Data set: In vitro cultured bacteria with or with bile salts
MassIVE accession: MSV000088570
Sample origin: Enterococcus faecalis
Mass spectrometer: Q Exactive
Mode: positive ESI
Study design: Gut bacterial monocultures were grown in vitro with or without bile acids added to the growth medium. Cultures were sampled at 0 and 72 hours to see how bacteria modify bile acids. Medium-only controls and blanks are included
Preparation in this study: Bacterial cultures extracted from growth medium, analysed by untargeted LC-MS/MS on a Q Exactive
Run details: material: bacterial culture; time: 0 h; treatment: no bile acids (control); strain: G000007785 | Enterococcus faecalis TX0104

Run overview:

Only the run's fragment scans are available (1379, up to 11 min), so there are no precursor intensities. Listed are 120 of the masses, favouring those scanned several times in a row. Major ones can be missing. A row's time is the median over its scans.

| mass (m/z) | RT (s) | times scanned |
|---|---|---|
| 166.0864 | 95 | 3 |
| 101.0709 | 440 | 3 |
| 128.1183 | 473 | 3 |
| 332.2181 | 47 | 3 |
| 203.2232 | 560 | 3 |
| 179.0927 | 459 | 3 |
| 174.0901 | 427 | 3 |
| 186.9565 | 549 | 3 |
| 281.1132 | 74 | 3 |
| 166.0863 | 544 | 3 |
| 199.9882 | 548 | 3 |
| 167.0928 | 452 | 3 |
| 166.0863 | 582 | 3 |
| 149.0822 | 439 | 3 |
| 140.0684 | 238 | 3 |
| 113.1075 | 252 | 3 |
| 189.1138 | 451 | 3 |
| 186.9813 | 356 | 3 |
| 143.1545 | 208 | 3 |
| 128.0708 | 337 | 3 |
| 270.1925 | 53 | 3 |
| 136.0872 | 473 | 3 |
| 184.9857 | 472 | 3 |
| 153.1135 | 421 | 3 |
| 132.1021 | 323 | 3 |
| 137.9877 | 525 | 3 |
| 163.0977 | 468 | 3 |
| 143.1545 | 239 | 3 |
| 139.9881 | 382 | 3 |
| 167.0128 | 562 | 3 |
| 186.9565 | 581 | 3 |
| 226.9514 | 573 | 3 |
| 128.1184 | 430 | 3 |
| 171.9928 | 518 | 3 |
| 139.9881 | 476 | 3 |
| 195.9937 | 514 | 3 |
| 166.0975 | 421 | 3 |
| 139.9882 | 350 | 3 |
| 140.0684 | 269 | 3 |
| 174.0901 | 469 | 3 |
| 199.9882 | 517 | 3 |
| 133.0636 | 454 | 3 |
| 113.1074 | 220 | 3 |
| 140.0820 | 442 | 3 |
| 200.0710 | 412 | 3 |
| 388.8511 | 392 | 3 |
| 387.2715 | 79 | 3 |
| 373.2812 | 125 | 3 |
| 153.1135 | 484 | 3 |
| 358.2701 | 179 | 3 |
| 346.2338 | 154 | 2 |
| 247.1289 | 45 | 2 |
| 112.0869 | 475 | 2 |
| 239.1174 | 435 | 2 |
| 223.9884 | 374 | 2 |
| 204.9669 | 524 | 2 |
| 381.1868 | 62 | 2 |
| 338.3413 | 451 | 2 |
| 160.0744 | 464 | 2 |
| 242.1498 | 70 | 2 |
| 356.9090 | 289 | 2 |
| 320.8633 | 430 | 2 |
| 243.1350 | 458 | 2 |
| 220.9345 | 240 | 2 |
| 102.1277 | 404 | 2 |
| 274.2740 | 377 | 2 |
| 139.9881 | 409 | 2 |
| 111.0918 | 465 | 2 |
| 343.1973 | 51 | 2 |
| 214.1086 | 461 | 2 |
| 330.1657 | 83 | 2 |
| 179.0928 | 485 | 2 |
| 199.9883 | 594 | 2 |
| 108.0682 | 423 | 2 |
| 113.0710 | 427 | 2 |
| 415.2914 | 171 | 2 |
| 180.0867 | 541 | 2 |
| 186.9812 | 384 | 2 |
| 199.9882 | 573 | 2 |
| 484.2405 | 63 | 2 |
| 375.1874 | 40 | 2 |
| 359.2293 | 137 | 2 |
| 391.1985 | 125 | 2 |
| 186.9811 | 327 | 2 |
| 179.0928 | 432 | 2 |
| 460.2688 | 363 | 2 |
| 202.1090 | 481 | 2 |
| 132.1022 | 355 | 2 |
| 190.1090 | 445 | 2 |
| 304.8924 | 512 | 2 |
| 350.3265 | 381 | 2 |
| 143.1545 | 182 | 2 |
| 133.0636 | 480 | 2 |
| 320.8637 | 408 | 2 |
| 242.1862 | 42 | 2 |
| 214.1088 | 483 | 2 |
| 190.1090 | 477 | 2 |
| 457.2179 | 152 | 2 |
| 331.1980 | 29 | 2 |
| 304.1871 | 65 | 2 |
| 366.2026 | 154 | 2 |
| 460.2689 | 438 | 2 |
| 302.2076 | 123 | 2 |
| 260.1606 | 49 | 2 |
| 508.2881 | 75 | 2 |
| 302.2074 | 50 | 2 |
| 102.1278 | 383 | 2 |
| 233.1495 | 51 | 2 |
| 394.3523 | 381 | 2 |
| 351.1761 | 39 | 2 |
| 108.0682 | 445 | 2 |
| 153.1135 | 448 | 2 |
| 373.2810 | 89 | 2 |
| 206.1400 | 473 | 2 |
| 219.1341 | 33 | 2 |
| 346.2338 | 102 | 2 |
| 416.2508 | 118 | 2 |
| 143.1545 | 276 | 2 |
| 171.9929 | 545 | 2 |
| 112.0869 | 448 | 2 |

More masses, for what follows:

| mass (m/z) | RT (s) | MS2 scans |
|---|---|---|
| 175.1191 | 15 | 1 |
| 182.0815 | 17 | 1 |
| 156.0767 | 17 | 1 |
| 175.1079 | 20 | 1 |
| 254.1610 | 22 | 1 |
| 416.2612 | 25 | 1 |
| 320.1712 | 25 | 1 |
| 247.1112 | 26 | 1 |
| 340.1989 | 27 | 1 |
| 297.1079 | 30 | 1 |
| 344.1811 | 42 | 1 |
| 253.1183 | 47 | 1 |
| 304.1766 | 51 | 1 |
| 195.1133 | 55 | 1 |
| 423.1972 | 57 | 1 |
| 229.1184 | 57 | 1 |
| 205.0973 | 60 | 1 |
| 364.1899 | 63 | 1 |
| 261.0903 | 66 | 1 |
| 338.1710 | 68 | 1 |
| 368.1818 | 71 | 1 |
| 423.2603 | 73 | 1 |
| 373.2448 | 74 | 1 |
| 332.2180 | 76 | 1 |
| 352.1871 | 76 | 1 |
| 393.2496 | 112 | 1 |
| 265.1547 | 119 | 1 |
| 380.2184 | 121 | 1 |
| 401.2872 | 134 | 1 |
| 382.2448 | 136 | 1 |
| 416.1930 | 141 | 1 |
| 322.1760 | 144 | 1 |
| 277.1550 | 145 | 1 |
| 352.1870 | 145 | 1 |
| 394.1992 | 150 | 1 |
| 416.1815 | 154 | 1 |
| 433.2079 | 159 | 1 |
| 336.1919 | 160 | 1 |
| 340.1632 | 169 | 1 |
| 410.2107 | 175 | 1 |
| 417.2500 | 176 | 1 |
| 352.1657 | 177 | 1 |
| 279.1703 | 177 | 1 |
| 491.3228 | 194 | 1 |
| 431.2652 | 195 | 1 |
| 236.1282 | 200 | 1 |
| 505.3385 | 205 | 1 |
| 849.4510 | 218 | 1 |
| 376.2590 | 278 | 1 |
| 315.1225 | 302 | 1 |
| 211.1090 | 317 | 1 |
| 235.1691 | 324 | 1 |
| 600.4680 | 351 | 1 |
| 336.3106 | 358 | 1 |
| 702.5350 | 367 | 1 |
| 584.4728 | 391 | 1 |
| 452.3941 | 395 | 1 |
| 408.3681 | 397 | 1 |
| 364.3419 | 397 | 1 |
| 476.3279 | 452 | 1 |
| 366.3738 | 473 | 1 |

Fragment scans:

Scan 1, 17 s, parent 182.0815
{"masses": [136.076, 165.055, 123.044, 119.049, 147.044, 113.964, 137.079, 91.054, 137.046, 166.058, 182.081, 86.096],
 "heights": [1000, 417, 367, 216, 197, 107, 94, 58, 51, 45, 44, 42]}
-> [M+H]+ of Tyrosine (C9H11NO3); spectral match. C(c1ccc(O)cc1)C(N)C(=O)O. (Organic acids and derivatives > Carboxylic acids and derivatives).
Peak assignments: 182.081 C9H12NO3+ precursor | 165.055 C9H9O3+ loss of NH3 | 147.044 C9H7O2+ loss of H2O + NH3 | 136.076 C8H10NO+ loss of CH2O2 | 123.044 C7H7O2+ loss of C2H5NO | 119.049 C8H7O+ loss of CH5NO2 | 91.054 C7H7+ loss of C2H5NO3

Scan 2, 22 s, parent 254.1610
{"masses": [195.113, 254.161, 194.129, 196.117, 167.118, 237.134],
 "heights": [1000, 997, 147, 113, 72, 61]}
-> Tentatively Verpacamide A, NC(N)=NCCCC1NC(=O)C2CCCN2C1=O or a related isomer (C11H19N5O2, [M+H]+). Estimated probability 0.60. Class: Carboxylic acids and derivatives.
Peak assignments: 254.161 C11H20N5O2+ precursor | 237.134 C11H17N4O2+ loss of NH3 | 195.113 C10H15N2O2+ loss of CH5N3 | 194.129 C10H16N3O+ loss of CH4N2O | 167.118 C9H15N2O+ loss of C2H5N3O

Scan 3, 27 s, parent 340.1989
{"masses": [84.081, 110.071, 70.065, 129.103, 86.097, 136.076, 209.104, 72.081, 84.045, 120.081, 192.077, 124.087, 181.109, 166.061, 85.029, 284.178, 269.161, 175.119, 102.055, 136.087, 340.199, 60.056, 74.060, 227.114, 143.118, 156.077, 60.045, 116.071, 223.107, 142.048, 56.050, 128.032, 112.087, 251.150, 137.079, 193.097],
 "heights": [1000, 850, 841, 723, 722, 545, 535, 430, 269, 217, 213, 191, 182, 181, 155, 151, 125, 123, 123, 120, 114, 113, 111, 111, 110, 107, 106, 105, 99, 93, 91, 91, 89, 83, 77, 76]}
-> Tentatively CCC(C)C(NC(=O)C(Cc1cnc[nH]1)NC(=O)C(C)N)C(=O)O or a related isomer (C15H25N5O4, [M+H]+). Estimated probability 0.51.
Peak assignments: 340.199 C15H26N5O4+ precursor | 269.161 C12H21N4O3+ loss of C3H5NO | 251.150 C12H19N4O2+ loss of C3H7NO2 | 227.114 C9H15N4O3+ | 223.107 C11H15N2O3+ | 209.104 C9H13N4O2+ | 193.097 C10H13N2O2+ | 192.077 C9H10N3O2+ | 181.109 C8H13N4O+ | 175.119 C6H15N4O2+ | 166.061 C7H8N3O2+ | 156.077 C6H10N3O2+ | 143.118 C7H15N2O+ | 136.087 C7H10N3+ | 136.076 C8H10NO+ | 124.087 C6H10N3+ | 120.081 C8H10N+ | 116.071 C5H10NO2+ | 112.087 C5H10N3+ | 110.071 C5H8N3+ | 102.055 C4H8NO2+ | 86.097 C5H12N+ | 85.029 C4H5O2+ | 84.081 C5H10N+ | 84.045 C4H6NO+ | 74.060 C3H8NO+ | 72.081 C4H10N+ | 70.065 C4H8N+ | 60.045 C2H6NO+ | 56.050 C3H6N+
Structure candidates for C15H25N5O4 [M+H]+, most likely first: CCC(C)C(NC(=O)C(Cc1cnc[nH]1)NC(=O)C(C)N)C(=O)O, p=0.12 | something else, p=0.88

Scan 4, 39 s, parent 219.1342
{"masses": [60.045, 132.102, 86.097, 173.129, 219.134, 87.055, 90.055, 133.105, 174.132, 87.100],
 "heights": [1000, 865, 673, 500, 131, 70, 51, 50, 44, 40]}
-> [M+H]+ of Serylleucine (C9H18N2O4); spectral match. CC(C)CC(NC(=O)C(N)CO)C(=O)O Regioisomers cannot be ruled out by MS2. Class: Carboxylic acids and derivatives.
Peak assignments: 219.134 C9H19N2O4+ precursor | 173.129 C8H17N2O2+ loss of CH2O2 | 132.102 C6H14NO2+ loss of C3H5NO2 | 90.055 C3H8NO2+ | 87.055 C3H7N2O+ | 86.097 C5H12N+ | 60.045 C2H6NO+

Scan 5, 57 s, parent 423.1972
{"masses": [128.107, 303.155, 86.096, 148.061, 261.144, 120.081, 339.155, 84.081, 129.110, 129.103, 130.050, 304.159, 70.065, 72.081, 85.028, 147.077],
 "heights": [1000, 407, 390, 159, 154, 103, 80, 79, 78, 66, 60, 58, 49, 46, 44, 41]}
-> Tentatively N-Fructosyl isoleucylglutamate, CCC(C)C(NCC1(O)OCC(O)C(O)C1O)C(=O)NC(CCC(=O)O)C(=O)O or a related isomer (C17H30N2O10, [M+H]+). Estimated probability 0.55. Class: Carboxylic acids and derivatives.
Peak assignments: 339.155 C16H23N2O6+ | 303.155 C13H23N2O6+ | 261.144 C11H21N2O5+ | 148.061 C5H10NO4+ | 147.077 C5H11N2O3+ | 130.050 C5H8NO3+ | 128.107 C7H14NO+ | 120.081 C8H10N+ | 86.096 C5H12N+ | 85.028 C4H5O2+ | 84.081 C5H10N+ | 72.081 C4H10N+ | 70.065 C4H8N+
Structure candidates for C17H30N2O10 [M+H]+, most likely first: N-Fructosyl isoleucylglutamate, CCC(C)C(NCC1(O)OCC(O)C(O)C1O)C(=O)NC(CCC(=O)O)C(=O)O, p=0.17 | something else, p=0.83

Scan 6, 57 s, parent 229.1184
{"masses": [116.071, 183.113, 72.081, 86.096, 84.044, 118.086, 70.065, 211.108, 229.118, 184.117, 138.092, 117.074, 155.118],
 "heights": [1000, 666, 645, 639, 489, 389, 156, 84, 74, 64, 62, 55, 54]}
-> Neutral formula C10H16N2O4 ([M+H]+); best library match Pyroglutamylvaline, SMILES CC(C)C(NC(=O)C1CCC(=O)N1)C(=O)O. Compound class: Carboxylic acids and derivatives.
Peak assignments: 229.118 C10H17N2O4+ precursor | 211.108 C10H15N2O3+ loss of H2O | 183.113 C9H15N2O2+ loss of CH2O2 | 155.118 C8H15N2O+ loss of C2H2O3 | 138.092 C8H12NO+ loss of C2H5NO3 | 118.086 C5H12NO2+ | 116.071 C5H10NO2+ | 86.096 C5H12N+ | 84.044 C4H6NO+ from *C1CCC(=O)N1 | 72.081 C4H10N+ valine immonium | 70.065 C4H8N+ pyrrolinium (proline/pyrrolidine immonium)

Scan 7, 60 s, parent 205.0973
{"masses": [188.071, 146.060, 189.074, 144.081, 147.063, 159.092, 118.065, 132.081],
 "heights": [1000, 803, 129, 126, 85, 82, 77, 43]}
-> Tryptophan, C11H12N2O2, [M+H]+, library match (level 2). SMILES NC(Cc1c[nH]c2ccccc12)C(=O)O Ambiguous: O=C(O)CNCc1c[nH]c2ccccc12 fits too. Compound class: Organoheterocyclic compounds > Indoles and derivatives.
Peak assignments: 188.071 C11H10NO2+ loss of NH3 | 159.092 C10H11N2+ loss of CH2O2 | 146.060 C9H8NO+ loss of C2H5NO | 144.081 C10H10N+ loss of CH3NO2 | 132.081 C9H10N+ loss of C2H3NO2 | 118.065 C8H8N+ loss of C3H5NO2

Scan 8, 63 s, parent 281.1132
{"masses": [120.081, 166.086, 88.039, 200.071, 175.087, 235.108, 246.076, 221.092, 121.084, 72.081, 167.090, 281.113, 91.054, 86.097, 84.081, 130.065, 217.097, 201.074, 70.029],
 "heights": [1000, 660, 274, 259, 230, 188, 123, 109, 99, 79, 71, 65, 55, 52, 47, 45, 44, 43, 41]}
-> [M+H]+ of Asp-Phe (C13H16N2O5); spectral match. NC(CC(=O)O)C(O)=NC(Cc1ccccc1)C(=O)O Regioisomers cannot be ruled out by MS2.
Peak assignments: 281.113 C13H17N2O5+ precursor | 246.076 C13H12NO4+ loss of H2O + NH3 | 235.108 C12H15N2O3+ loss of CH2O2 | 221.092 C11H13N2O3+ from *C(N)C(O)=NC(Cc1ccccc1)C(=O)O | 217.097 C12H13N2O2+ loss of CH2O2 + H2O | 200.071 C12H10NO2+ | 175.087 C10H11N2O+ | 166.086 C9H12NO2+ | 130.065 C9H8N+ | 120.081 C8H10N+ phenylalanine immonium | 91.054 C7H7+ benzyl/tropylium | 88.039 C3H6NO2+ | 70.029 C3H4NO+

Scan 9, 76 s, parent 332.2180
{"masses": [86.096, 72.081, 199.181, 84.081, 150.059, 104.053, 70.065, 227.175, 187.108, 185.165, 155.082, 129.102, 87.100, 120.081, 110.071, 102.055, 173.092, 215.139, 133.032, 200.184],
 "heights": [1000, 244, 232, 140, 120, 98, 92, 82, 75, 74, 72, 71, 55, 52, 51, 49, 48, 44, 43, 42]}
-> Tentatively Leu-Ser-Ile, CCC(C)C(NC(=O)C(CO)NC(=O)C(N)CC(C)C)C(=O)O or a related isomer (C15H29N3O5, [M+H]+). Estimated probability 0.52.
Peak assignments: 227.175 C12H23N2O2+ | 215.139 C10H19N2O3+ | 199.181 C11H23N2O+ | 187.108 C8H15N2O3+ | 185.165 C10H21N2O+ | 173.092 C7H13N2O3+ | 155.082 C7H11N2O2+ | 120.081 C8H10N+ | 110.071 C5H8N3+ | 102.055 C4H8NO2+ | 86.096 C5H12N+ | 84.081 C5H10N+ | 72.081 C4H10N+ | 70.065 C4H8N+

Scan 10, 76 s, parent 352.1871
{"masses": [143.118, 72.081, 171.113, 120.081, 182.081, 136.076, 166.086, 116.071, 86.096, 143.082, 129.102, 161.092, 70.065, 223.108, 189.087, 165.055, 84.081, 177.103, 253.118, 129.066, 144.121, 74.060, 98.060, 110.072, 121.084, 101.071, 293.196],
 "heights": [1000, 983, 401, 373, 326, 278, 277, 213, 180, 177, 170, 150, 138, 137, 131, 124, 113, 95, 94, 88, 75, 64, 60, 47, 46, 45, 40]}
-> Tentatively Ala-Val-Tyr, CC(N)C(=O)NC(C(=O)NC(Cc1ccc(O)cc1)C(=O)O)C(C)C or a related isomer (C17H25N3O5, [M+H]+). Estimated probability 0.50. Class: Polypeptides.
Peak assignments: 253.118 C12H17N2O4+ loss of C5H9NO | 223.108 C11H15N2O3+ | 189.087 C7H13N2O4+ | 182.081 C9H12NO3+ | 177.103 C10H13N2O+ | 171.113 C8H15N2O2+ | 166.086 C9H12NO2+ | 165.055 C9H9O3+ | 161.092 C6H13N2O3+ | 143.118 C7H15N2O+ | 143.082 C6H11N2O2+ | 136.076 C8H10NO+ | 129.066 C5H9N2O2+ | 120.081 C8H10N+ | 116.071 C5H10NO2+ | 110.072 C5H8N3+ | 101.071 C4H9N2O+ | 98.060 C5H8NO+ | 86.096 C5H12N+ | 84.081 C5H10N+ | 74.060 C3H8NO+ | 72.081 C4H10N+ | 70.065 C4H8N+

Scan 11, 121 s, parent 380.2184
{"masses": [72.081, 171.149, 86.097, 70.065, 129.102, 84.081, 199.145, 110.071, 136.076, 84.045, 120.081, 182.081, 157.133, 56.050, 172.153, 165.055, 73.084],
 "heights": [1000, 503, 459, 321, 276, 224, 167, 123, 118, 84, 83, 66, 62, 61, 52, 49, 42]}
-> Tentatively Val-Val-Tyr, CC(C)C(N)C(=O)NC(C(=O)NC(Cc1ccc(O)cc1)C(=O)O)C(C)C or a related isomer (C19H29N3O5, [M+H]+). Estimated probability 0.57. Class: Polypeptides.
Peak assignments: 199.145 C10H19N2O2+ | 182.081 C9H12NO3+ | 171.149 C9H19N2O+ | 165.055 C9H9O3+ | 157.133 C8H17N2O+ | 136.076 C8H10NO+ | 120.081 C8H10N+ | 110.071 C5H8N3+ | 86.097 C5H12N+ | 84.081 C5H10N+ | 84.045 C4H6NO+ | 72.081 C4H10N+ | 70.065 C4H8N+ | 56.050 C3H6N+

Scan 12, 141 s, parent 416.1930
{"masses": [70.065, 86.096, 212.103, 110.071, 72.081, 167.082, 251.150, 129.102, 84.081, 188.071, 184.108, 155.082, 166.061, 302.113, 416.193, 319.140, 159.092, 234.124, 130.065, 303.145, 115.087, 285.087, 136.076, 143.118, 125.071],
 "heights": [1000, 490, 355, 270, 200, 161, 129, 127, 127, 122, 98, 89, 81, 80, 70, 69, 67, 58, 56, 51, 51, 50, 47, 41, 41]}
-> Tentatively NC(=O)CC(NC(=O)C1CCCN1)C(=O)NC(Cc1c[nH]c2ccccc12)C(=O)O or a related isomer (C20H25N5O5, [M+H]+). Estimated probability 0.68. Class: Carboxylic acids and derivatives.
Peak assignments: 416.193 C20H26N5O5+ precursor | 319.140 C15H19N4O4+ loss of C5H7NO | 303.145 C15H19N4O3+ | 302.113 C15H16N3O4+ | 285.087 C15H13N2O4+ | 251.150 C12H19N4O2+ | 234.124 C12H16N3O2+ | 212.103 C9H14N3O3+ | 188.071 C11H10NO2+ | 184.108 C8H14N3O2+ | 167.082 C8H11N2O2+ | 166.061 C7H8N3O2+ | 159.092 C10H11N2+ | 155.082 C7H11N2O2+ | 143.118 C7H15N2O+ | 136.076 C8H10NO+ | 130.065 C9H8N+ | 125.071 C6H9N2O+ | 115.087 C5H11N2O+ | 110.071 C5H8N3+ | 86.096 C5H12N+ | 84.081 C5H10N+ | 72.081 C4H10N+ | 70.065 C4H8N+

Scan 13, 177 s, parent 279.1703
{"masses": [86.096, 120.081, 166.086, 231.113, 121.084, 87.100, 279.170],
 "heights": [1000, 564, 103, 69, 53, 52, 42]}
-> Putatively H-Leu-Phe-OH (C15H22N2O3, [M+H]+): CC(C)CC(N)C(=O)NC(Cc1ccccc1)C(=O)O No standard was run, so an isomer is possible.
Peak assignments: 279.170 C15H23N2O3+ precursor | 166.086 C9H12NO2+ | 120.081 C8H10N+ | 86.096 C5H12N+

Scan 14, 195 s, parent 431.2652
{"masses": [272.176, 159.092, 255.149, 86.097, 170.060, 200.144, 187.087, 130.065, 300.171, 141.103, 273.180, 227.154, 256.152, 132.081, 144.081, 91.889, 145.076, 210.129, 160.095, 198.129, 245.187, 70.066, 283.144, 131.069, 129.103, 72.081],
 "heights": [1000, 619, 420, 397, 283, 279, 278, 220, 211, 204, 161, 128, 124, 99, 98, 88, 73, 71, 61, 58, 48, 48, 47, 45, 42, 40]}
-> Tentatively CCC(C)C(NC(=O)C(N)Cc1c[nH]c2ccccc12)C(=O)NC(CC(C)C)C(=O)O or a related isomer (C23H34N4O4, [M+H]+). Estimated probability 0.53.
Peak assignments: 300.171 C17H22N3O2+ | 283.144 C17H19N2O2+ | 272.176 C16H22N3O+ | 255.149 C16H19N2O+ | 245.187 C12H25N2O3+ | 227.154 C15H19N2+ | 210.129 C15H16N+ | 200.144 C14H18N+ | 198.129 C14H16N+ | 187.087 C11H11N2O+ | 170.060 C11H8NO+ | 159.092 C10H11N2+ | 145.076 C9H9N2+ | 144.081 C10H10N+ | 141.103 C7H13N2O+ | 132.081 C9H10N+ | 130.065 C9H8N+ | 86.097 C5H12N+ | 72.081 C4H10N+ | 70.066 C4H8N+
Structure candidates for C23H34N4O4 [M+H]+, most likely first: CCC(C)C(NC(=O)C(N)Cc1c[nH]c2ccccc12)C(=O)NC(CC(C)C)C(=O)O, p=0.13 | CCC(C)C(NC(=O)C(CC(C)C)NC(=O)C(N)Cc1c[nH]c2ccccc12)C(=O)O, p=0.11 | CCC(C)C(NC(=O)C(NC(=O)C(N)Cc1c[nH]c2ccccc12)C(C)CC)C(=O)O, p=0.09 | CC(C)CC(NC(=O)C(CC(C)C)NC(=O)C(N)Cc1c[nH]c2ccccc12)C(=O)O, p=0.09 | something else, p=0.58

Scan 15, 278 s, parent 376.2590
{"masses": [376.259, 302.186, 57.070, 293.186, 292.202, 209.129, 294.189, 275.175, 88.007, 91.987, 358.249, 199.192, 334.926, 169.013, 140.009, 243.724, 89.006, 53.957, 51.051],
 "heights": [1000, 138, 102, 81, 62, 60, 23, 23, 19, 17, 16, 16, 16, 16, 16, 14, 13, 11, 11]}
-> Likely CC(C)(C)C(=O)Nc1cc(NC(=O)C(C)(C)C)cc(NC(=O)C(C)(C)C)c1 (C21H33N3O3, [M+H]+). Estimated probability 0.74.
Peak assignments: 376.259 C21H34N3O3+ precursor | 358.249 C21H32N3O2+ loss of H2O | 302.186 C17H24N3O2+ loss of C4H10O | 293.186 C16H25N2O3+ loss of C5H9N | 292.202 C16H26N3O2+ from *Nc1cc(NC(=O)C(C)(C)C)cc(NC(=O)C(C)(C)C)c1 | 275.175 C16H23N2O2+ from *c1cc(NC(=O)C(C)(C)C)cc(NC(=O)C(C)(C)C)c1 | 209.129 C11H17N2O2+ | 140.009 C4H2N3O3+ | 57.070 C4H9+ from *C(C)(C)C
Structure candidates for C21H33N3O3 [M+H]+, most likely first: CC(C)(C)C(=O)Nc1cc(NC(=O)C(C)(C)C)cc(NC(=O)C(C)(C)C)c1, p=0.74 | something else, p=0.26

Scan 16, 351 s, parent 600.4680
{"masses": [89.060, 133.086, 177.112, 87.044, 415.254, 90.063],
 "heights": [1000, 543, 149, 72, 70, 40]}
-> [M+NH4]+ of C30H62O10; probably Polidocanol, CCCCCCCCCCCCOCCOCCOCCOCCOCCOCCOCCOCCOCCO or a near isomer. Estimated probability 0.83. Class: Organooxygen compounds.
Peak assignments: 415.254 C18H39O10+ | 177.112 C8H17O4+ | 133.086 C6H13O3+ | 89.060 C4H9O2+ | 87.044 C4H7O2+

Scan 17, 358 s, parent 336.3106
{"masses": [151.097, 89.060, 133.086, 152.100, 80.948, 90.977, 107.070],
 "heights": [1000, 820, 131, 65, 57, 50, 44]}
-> [M+NH4]+ of C18H38O4; probably Triethylene Glycol Monododecyl Ether, CCCCCCCCCCCCOCCOCCOCCO or a near isomer. Estimated probability 0.78. Class: Organooxygen compounds.
Peak assignments: 151.097 C6H15O4+ | 107.070 C4H11O3+

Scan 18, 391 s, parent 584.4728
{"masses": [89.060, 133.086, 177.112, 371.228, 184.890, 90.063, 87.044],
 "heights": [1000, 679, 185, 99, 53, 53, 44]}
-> Tentatively CCCCCCCCCCCCCCOCCOCCOCCOCCOCCOCCOCCOCCO or a related isomer (C30H62O9, [M+NH4]+). Estimated probability 0.59. Class: Organooxygen compounds.
Peak assignments: 371.228 C16H35O9+ | 177.112 C8H17O4+ | 133.086 C6H13O3+ | 89.060 C4H9O2+ | 87.044 C4H7O2+

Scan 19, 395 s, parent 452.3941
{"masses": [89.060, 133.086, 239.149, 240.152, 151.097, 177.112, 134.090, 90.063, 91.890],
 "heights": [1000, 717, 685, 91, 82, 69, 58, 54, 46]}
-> [M+NH4]+ of C24H50O6; probably CCCCCCCCCCCCCCOCCOCCOCCOCCOCCO or a near isomer. Estimated probability 0.74. Class: Organooxygen compounds.
Peak assignments: 239.149 C10H23O6+ | 151.097 C6H15O4+

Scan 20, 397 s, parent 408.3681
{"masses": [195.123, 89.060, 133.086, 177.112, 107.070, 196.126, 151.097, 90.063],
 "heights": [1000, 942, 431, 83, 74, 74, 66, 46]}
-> Tentatively 2-[2-[2-(2-tetradecoxyethoxy)ethoxy]ethoxy]ethanol, CCCCCCCCCCCCCCOCCOCCOCCOCCO or a related isomer (C22H46O5, [M+NH4]+). Estimated probability 0.64. Class: Organooxygen compounds.
Peak assignments: 195.123 C8H19O5+ | 151.097 C6H15O4+ | 107.070 C4H11O3+

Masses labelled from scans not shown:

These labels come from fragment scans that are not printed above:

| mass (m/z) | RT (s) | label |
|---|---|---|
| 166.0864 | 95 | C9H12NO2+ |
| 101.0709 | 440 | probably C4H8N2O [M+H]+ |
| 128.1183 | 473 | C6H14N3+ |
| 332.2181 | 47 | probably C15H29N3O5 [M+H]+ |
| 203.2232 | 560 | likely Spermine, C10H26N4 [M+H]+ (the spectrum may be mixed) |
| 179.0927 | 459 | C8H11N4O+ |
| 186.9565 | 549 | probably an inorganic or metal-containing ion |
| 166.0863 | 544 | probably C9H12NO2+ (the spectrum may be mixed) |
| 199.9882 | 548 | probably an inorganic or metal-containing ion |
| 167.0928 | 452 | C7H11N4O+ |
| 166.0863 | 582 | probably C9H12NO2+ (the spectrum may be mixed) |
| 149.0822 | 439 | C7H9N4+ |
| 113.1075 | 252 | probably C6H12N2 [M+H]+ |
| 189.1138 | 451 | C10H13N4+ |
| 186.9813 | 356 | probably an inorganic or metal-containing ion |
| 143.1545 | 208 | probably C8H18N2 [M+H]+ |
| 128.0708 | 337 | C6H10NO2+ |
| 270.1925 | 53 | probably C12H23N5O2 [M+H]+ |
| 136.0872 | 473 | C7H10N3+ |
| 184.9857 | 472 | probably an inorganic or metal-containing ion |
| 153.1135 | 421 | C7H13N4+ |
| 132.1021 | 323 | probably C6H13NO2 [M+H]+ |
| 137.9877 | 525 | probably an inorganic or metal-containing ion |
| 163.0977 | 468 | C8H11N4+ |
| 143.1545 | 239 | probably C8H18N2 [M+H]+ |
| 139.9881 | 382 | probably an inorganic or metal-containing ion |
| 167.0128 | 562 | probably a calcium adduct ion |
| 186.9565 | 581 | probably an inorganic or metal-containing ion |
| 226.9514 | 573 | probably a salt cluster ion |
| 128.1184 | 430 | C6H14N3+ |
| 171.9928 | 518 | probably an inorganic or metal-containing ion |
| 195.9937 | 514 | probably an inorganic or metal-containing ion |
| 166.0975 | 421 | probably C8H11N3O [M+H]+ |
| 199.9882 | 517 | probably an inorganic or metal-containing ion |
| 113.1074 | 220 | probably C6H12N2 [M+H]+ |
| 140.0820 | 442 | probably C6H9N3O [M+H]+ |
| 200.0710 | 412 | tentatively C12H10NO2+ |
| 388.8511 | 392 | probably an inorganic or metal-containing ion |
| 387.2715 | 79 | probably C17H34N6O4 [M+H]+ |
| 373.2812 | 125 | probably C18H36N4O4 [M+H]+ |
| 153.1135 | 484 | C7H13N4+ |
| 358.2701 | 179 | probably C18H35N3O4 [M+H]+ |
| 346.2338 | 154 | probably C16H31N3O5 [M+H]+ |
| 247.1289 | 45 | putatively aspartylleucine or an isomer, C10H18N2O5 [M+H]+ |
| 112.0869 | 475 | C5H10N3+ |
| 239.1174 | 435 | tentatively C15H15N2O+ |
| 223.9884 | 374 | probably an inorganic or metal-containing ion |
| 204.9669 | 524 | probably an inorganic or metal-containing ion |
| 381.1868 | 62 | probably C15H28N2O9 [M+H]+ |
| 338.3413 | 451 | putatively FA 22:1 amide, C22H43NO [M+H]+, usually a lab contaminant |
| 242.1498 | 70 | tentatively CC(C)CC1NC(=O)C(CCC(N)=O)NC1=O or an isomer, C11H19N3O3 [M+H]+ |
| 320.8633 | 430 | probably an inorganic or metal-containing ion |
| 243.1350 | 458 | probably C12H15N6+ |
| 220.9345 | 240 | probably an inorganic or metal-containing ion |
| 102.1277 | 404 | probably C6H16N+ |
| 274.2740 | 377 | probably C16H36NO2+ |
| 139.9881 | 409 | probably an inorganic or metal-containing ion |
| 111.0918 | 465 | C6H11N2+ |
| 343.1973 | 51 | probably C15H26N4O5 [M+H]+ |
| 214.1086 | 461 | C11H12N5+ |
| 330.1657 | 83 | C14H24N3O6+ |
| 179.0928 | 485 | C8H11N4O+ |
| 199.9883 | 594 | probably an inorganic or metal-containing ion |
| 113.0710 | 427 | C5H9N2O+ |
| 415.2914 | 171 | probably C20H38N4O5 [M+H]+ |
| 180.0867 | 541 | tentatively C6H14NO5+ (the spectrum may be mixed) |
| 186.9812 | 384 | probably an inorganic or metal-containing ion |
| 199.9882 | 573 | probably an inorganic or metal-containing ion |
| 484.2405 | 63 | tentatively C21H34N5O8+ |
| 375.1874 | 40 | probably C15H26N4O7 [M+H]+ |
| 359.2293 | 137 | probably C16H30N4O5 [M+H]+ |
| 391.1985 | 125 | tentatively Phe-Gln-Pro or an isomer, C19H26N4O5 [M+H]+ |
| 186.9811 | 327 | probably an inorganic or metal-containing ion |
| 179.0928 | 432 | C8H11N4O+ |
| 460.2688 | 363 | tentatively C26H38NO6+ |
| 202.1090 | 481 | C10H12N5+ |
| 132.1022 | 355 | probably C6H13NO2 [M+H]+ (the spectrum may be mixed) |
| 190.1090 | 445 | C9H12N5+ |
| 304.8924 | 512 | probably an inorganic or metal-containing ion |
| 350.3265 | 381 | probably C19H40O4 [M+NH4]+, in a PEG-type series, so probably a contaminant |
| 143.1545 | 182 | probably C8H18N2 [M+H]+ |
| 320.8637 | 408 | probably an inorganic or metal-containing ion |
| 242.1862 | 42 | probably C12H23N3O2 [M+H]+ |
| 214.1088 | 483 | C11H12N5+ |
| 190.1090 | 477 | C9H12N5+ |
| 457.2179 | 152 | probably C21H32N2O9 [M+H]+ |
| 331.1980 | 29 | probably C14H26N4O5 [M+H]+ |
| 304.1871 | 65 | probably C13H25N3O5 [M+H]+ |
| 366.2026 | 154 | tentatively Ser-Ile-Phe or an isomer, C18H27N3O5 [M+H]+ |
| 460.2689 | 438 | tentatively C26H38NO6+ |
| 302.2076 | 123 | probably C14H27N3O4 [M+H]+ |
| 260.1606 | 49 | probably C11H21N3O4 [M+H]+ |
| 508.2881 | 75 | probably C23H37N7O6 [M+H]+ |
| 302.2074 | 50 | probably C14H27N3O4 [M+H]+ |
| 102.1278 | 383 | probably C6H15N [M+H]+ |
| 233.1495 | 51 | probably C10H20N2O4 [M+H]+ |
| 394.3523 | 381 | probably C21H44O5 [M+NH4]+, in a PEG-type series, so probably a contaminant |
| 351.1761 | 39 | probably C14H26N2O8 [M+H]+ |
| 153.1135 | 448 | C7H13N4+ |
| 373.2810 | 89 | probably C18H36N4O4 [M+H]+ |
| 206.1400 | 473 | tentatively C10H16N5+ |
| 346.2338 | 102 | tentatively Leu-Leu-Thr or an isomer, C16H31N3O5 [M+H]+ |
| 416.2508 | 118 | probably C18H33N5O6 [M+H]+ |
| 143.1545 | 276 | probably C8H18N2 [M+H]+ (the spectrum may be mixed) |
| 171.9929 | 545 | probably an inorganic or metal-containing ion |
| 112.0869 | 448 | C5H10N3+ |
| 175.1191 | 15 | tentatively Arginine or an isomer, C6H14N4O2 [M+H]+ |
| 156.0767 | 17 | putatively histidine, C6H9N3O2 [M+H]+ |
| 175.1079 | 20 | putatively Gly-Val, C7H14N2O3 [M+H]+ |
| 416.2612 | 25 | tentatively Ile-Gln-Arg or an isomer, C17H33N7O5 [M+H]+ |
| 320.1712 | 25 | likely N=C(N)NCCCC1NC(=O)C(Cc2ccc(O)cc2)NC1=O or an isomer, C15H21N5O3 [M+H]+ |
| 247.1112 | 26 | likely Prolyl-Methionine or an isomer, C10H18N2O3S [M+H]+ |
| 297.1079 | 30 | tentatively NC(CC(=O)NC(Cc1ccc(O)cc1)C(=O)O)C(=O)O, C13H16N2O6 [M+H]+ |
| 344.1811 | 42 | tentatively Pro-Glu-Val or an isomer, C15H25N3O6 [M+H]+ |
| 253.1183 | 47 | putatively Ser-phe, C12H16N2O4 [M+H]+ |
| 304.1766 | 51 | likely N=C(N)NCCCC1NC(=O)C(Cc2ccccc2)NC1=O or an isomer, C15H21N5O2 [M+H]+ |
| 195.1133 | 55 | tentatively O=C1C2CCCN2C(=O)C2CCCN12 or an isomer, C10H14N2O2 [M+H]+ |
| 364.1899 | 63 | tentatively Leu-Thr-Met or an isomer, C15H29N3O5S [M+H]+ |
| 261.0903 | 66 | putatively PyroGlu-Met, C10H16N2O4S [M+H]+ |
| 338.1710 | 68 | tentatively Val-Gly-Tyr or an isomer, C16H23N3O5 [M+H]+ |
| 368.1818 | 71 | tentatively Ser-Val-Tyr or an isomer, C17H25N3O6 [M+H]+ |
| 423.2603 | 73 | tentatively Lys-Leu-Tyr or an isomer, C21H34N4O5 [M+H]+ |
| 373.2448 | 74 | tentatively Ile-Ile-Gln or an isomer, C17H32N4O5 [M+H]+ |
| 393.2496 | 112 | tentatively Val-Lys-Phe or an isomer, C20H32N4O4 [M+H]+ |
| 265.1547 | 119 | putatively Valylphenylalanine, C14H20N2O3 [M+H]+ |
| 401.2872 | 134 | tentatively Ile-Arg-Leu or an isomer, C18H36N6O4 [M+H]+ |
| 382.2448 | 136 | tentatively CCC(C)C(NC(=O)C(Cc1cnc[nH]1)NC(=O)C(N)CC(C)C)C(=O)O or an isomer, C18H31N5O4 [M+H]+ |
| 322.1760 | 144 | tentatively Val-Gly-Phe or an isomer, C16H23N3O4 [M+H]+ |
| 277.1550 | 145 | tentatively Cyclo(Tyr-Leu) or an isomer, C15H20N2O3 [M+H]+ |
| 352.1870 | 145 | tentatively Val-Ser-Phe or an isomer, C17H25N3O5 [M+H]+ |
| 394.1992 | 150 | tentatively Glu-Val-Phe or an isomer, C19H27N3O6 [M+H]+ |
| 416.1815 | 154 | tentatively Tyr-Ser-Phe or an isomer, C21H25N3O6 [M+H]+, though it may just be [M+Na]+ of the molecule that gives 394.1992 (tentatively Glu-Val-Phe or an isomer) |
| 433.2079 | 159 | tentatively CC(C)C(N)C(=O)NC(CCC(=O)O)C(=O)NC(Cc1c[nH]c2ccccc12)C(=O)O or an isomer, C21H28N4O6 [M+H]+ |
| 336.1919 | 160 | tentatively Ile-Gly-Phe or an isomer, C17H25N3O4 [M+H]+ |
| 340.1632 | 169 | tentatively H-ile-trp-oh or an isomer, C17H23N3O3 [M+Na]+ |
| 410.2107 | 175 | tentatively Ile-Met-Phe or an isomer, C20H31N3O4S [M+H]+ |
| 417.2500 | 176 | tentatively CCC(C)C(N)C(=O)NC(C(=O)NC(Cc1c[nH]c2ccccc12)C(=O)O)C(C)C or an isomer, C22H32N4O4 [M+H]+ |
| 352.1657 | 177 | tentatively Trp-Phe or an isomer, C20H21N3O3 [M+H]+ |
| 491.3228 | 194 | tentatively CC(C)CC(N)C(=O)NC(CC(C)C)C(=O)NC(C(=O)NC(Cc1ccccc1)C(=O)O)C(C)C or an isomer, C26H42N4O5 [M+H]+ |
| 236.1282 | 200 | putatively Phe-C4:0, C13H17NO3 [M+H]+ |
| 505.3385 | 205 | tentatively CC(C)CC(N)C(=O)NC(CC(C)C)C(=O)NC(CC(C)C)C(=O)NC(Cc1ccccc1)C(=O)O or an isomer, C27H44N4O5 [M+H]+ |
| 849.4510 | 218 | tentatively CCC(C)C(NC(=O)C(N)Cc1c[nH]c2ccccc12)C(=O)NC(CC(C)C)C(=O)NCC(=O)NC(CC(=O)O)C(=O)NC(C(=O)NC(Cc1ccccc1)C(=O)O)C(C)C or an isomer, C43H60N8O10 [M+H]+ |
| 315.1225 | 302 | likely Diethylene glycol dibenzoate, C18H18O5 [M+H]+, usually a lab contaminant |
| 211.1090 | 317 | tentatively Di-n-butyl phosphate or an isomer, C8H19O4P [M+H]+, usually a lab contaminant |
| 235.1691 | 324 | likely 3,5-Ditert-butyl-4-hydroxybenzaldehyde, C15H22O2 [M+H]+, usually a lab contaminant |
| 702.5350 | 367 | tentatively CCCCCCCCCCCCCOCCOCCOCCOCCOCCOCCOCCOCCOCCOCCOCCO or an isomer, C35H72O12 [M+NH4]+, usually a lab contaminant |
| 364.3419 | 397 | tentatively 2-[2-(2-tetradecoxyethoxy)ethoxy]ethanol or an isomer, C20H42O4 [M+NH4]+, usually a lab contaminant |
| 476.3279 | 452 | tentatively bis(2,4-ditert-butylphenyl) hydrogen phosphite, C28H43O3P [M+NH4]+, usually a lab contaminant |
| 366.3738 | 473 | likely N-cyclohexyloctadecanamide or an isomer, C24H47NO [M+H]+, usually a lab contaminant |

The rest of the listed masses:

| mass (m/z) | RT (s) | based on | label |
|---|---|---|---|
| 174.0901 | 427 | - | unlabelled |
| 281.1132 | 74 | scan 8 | putatively Asp-Phe, C13H16N2O5 [M+H]+ |
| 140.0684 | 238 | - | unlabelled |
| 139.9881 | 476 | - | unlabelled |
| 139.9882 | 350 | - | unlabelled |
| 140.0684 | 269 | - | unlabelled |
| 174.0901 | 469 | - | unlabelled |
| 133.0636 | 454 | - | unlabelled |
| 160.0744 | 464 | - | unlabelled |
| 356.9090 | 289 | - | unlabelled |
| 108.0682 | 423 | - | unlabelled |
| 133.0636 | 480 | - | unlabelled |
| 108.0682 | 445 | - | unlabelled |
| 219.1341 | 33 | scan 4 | putatively Serylleucine or an isomer, C9H18N2O4 [M+H]+ |
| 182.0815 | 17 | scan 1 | putatively Tyrosine, C9H11NO3 [M+H]+ |
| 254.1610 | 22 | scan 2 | tentatively Verpacamide A or an isomer, C11H19N5O2 [M+H]+ |
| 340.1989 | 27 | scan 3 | tentatively CCC(C)C(NC(=O)C(Cc1cnc[nH]1)NC(=O)C(C)N)C(=O)O or an isomer, C15H25N5O4 [M+H]+ |
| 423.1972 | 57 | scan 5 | tentatively N-Fructosyl isoleucylglutamate or an isomer, C17H30N2O10 [M+H]+ |
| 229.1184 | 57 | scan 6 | putatively Pyroglutamylvaline, C10H16N2O4 [M+H]+ |
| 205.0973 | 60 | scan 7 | putatively Tryptophan or an isomer, C11H12N2O2 [M+H]+ |
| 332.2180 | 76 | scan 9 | tentatively Leu-Ser-Ile or an isomer, C15H29N3O5 [M+H]+ |
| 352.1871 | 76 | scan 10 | tentatively Ala-Val-Tyr or an isomer, C17H25N3O5 [M+H]+ |
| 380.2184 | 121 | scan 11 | tentatively Val-Val-Tyr or an isomer, C19H29N3O5 [M+H]+ |
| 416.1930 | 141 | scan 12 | tentatively NC(=O)CC(NC(=O)C1CCCN1)C(=O)NC(Cc1c[nH]c2ccccc12)C(=O)O or an isomer, C20H25N5O5 [M+H]+ |
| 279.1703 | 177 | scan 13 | putatively H-Leu-Phe-OH or an isomer, C15H22N2O3 [M+H]+ |
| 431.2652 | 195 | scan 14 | tentatively CCC(C)C(NC(=O)C(N)Cc1c[nH]c2ccccc12)C(=O)NC(CC(C)C)C(=O)O or an isomer, C23H34N4O4 [M+H]+ |
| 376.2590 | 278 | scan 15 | likely CC(C)(C)C(=O)Nc1cc(NC(=O)C(C)(C)C)cc(NC(=O)C(C)(C)C)c1, C21H33N3O3 [M+H]+, usually a lab contaminant |
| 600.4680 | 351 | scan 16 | likely Polidocanol or an isomer, C30H62O10 [M+NH4]+, usually a lab contaminant |
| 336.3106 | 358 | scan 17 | likely Triethylene Glycol Monododecyl Ether or an isomer, C18H38O4 [M+NH4]+, usually a lab contaminant |
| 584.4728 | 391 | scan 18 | tentatively CCCCCCCCCCCCCCOCCOCCOCCOCCOCCOCCOCCOCCO or an isomer, C30H62O9 [M+NH4]+, usually a lab contaminant |
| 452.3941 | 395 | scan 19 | likely CCCCCCCCCCCCCCOCCOCCOCCOCCOCCO or an isomer, C24H50O6 [M+NH4]+, usually a lab contaminant |
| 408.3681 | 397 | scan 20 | tentatively 2-[2-[2-(2-tetradecoxyethoxy)ethoxy]ethoxy]ethanol or an isomer, C22H46O5 [M+NH4]+, usually a lab contaminant |

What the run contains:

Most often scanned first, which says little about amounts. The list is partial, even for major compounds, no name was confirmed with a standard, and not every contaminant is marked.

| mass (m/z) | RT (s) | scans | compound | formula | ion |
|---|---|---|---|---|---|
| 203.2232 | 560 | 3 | likely Spermine (the spectrum may be mixed) | C10H26N4 | [M+H]+ |
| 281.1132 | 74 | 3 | putatively Asp-Phe | C13H16N2O5 | [M+H]+ |
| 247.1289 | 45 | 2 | putatively aspartylleucine or an isomer | C10H18N2O5 | [M+H]+ |
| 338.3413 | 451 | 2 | putatively FA 22:1 amide, usually a lab contaminant | C22H43NO | [M+H]+ |
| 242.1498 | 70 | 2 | tentatively CC(C)CC1NC(=O)C(CCC(N)=O)NC1=O or an isomer | C11H19N3O3 | [M+H]+ |
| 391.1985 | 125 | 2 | tentatively Phe-Gln-Pro or an isomer | C19H26N4O5 | [M+H]+ |
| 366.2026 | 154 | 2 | tentatively Ser-Ile-Phe or an isomer | C18H27N3O5 | [M+H]+ |
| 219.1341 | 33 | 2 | putatively Serylleucine or an isomer | C9H18N2O4 | [M+H]+ |
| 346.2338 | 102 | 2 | tentatively Leu-Leu-Thr or an isomer | C16H31N3O5 | [M+H]+ |
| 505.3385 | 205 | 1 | tentatively CC(C)CC(N)C(=O)NC(CC(C)C)C(=O)NC(CC(C)C)C(=O)NC(Cc1ccccc1)C(=O)O or an isomer | C27H44N4O5 | [M+H]+ |
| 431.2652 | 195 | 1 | tentatively CCC(C)C(NC(=O)C(N)Cc1c[nH]c2ccccc12)C(=O)NC(CC(C)C)C(=O)O or an isomer | C23H34N4O4 | [M+H]+ |
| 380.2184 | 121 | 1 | tentatively Val-Val-Tyr or an isomer | C19H29N3O5 | [M+H]+ |
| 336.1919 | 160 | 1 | tentatively Ile-Gly-Phe or an isomer | C17H25N3O4 | [M+H]+ |
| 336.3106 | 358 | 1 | likely Triethylene Glycol Monododecyl Ether or an isomer, usually a lab contaminant | C18H38O4 | [M+NH4]+ |
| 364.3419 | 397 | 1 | tentatively 2-[2-(2-tetradecoxyethoxy)ethoxy]ethanol or an isomer, usually a lab contaminant | C20H42O4 | [M+NH4]+ |
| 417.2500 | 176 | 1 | tentatively CCC(C)C(N)C(=O)NC(C(=O)NC(Cc1c[nH]c2ccccc12)C(=O)O)C(C)C or an isomer | C22H32N4O4 | [M+H]+ |
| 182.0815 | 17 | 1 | putatively Tyrosine | C9H11NO3 | [M+H]+ |
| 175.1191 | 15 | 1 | tentatively Arginine or an isomer | C6H14N4O2 | [M+H]+ |
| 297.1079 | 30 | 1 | tentatively NC(CC(=O)NC(Cc1ccc(O)cc1)C(=O)O)C(=O)O | C13H16N2O6 | [M+H]+ |
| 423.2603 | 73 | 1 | tentatively Lys-Leu-Tyr or an isomer | C21H34N4O5 | [M+H]+ |
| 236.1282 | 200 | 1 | putatively Phe-C4:0 | C13H17NO3 | [M+H]+ |
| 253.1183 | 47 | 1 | putatively Ser-phe | C12H16N2O4 | [M+H]+ |
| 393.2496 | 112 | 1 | tentatively Val-Lys-Phe or an isomer | C20H32N4O4 | [M+H]+ |
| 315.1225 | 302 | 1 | likely Diethylene glycol dibenzoate, usually a lab contaminant | C18H18O5 | [M+H]+ |
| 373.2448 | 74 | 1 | tentatively Ile-Ile-Gln or an isomer | C17H32N4O5 | [M+H]+ |
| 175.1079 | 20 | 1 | putatively Gly-Val | C7H14N2O3 | [M+H]+ |
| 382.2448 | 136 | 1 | tentatively CCC(C)C(NC(=O)C(Cc1cnc[nH]1)NC(=O)C(N)CC(C)C)C(=O)O or an isomer | C18H31N5O4 | [M+H]+ |
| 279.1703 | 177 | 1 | putatively H-Leu-Phe-OH or an isomer | C15H22N2O3 | [M+H]+ |
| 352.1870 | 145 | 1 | tentatively Val-Ser-Phe or an isomer | C17H25N3O5 | [M+H]+ |
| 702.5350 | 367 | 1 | tentatively CCCCCCCCCCCCCOCCOCCOCCOCCOCCOCCOCCOCCOCCOCCOCCO or an isomer, usually a lab contaminant | C35H72O12 | [M+NH4]+ |
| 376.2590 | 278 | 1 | likely CC(C)(C)C(=O)Nc1cc(NC(=O)C(C)(C)C)cc(NC(=O)C(C)(C)C)c1, usually a lab contaminant | C21H33N3O3 | [M+H]+ |
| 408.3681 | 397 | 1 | tentatively 2-[2-[2-(2-tetradecoxyethoxy)ethoxy]ethoxy]ethanol or an isomer, usually a lab contaminant | C22H46O5 | [M+NH4]+ |
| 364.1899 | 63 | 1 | tentatively Leu-Thr-Met or an isomer | C15H29N3O5S | [M+H]+ |
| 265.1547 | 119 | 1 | putatively Valylphenylalanine | C14H20N2O3 | [M+H]+ |
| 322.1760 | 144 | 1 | tentatively Val-Gly-Phe or an isomer | C16H23N3O4 | [M+H]+ |
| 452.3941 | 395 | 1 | likely CCCCCCCCCCCCCCOCCOCCOCCOCCOCCO or an isomer, usually a lab contaminant | C24H50O6 | [M+NH4]+ |
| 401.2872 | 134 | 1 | tentatively Ile-Arg-Leu or an isomer | C18H36N6O4 | [M+H]+ |
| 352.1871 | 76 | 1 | tentatively Ala-Val-Tyr or an isomer | C17H25N3O5 | [M+H]+ |
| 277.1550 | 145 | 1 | tentatively Cyclo(Tyr-Leu) or an isomer | C15H20N2O3 | [M+H]+ |
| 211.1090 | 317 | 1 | tentatively Di-n-butyl phosphate or an isomer, usually a lab contaminant | C8H19O4P | [M+H]+ |
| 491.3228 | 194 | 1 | tentatively CC(C)CC(N)C(=O)NC(CC(C)C)C(=O)NC(C(=O)NC(Cc1ccccc1)C(=O)O)C(C)C or an isomer | C26H42N4O5 | [M+H]+ |
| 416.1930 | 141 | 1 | tentatively NC(=O)CC(NC(=O)C1CCCN1)C(=O)NC(Cc1c[nH]c2ccccc12)C(=O)O or an isomer | C20H25N5O5 | [M+H]+ |
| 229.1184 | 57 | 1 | putatively Pyroglutamylvaline | C10H16N2O4 | [M+H]+ |
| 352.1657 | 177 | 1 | tentatively Trp-Phe or an isomer | C20H21N3O3 | [M+H]+ |
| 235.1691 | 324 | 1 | likely 3,5-Ditert-butyl-4-hydroxybenzaldehyde, usually a lab contaminant | C15H22O2 | [M+H]+ |
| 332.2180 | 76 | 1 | tentatively Leu-Ser-Ile or an isomer | C15H29N3O5 | [M+H]+ |
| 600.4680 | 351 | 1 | likely Polidocanol or an isomer, usually a lab contaminant | C30H62O10 | [M+NH4]+ |
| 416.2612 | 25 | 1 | tentatively Ile-Gln-Arg or an isomer | C17H33N7O5 | [M+H]+ |
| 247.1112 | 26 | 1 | likely Prolyl-Methionine or an isomer | C10H18N2O3S | [M+H]+ |
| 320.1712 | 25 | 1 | likely N=C(N)NCCCC1NC(=O)C(Cc2ccc(O)cc2)NC1=O or an isomer | C15H21N5O3 | [M+H]+ |
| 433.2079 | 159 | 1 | tentatively CC(C)C(N)C(=O)NC(CCC(=O)O)C(=O)NC(Cc1c[nH]c2ccccc12)C(=O)O or an isomer | C21H28N4O6 | [M+H]+ |
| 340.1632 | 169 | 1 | tentatively H-ile-trp-oh or an isomer | C17H23N3O3 | [M+Na]+ |
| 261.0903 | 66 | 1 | putatively PyroGlu-Met | C10H16N2O4S | [M+H]+ |
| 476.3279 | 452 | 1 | tentatively bis(2,4-ditert-butylphenyl) hydrogen phosphite, usually a lab contaminant | C28H43O3P | [M+NH4]+ |
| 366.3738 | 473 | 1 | likely N-cyclohexyloctadecanamide or an isomer, usually a lab contaminant | C24H47NO | [M+H]+ |
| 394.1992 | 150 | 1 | tentatively Glu-Val-Phe or an isomer | C19H27N3O6 | [M+H]+ |
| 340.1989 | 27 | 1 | tentatively CCC(C)C(NC(=O)C(Cc1cnc[nH]1)NC(=O)C(C)N)C(=O)O or an isomer | C15H25N5O4 | [M+H]+ |
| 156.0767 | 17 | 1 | putatively histidine | C6H9N3O2 | [M+H]+ |
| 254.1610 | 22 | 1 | tentatively Verpacamide A or an isomer | C11H19N5O2 | [M+H]+ |
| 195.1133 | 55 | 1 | tentatively O=C1C2CCCN2C(=O)C2CCCN12 or an isomer | C10H14N2O2 | [M+H]+ |
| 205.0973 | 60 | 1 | putatively Tryptophan or an isomer | C11H12N2O2 | [M+H]+ |
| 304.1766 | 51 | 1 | likely N=C(N)NCCCC1NC(=O)C(Cc2ccccc2)NC1=O or an isomer | C15H21N5O2 | [M+H]+ |
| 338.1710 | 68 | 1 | tentatively Val-Gly-Tyr or an isomer | C16H23N3O5 | [M+H]+ |
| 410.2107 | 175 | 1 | tentatively Ile-Met-Phe or an isomer | C20H31N3O4S | [M+H]+ |
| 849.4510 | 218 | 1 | tentatively CCC(C)C(NC(=O)C(N)Cc1c[nH]c2ccccc12)C(=O)NC(CC(C)C)C(=O)NCC(=O)NC(CC(=O)O)C(=O)NC(C(=O)NC(Cc1ccccc1)C(=O)O)C(C)C or an isomer | C43H60N8O10 | [M+H]+ |
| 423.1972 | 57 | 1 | tentatively N-Fructosyl isoleucylglutamate or an isomer | C17H30N2O10 | [M+H]+ |
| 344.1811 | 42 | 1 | tentatively Pro-Glu-Val or an isomer | C15H25N3O6 | [M+H]+ |
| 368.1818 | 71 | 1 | tentatively Ser-Val-Tyr or an isomer | C17H25N3O6 | [M+H]+ |
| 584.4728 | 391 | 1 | tentatively CCCCCCCCCCCCCCOCCOCCOCCOCCOCCOCCOCCOCCO or an isomer, usually a lab contaminant | C30H62O9 | [M+NH4]+ |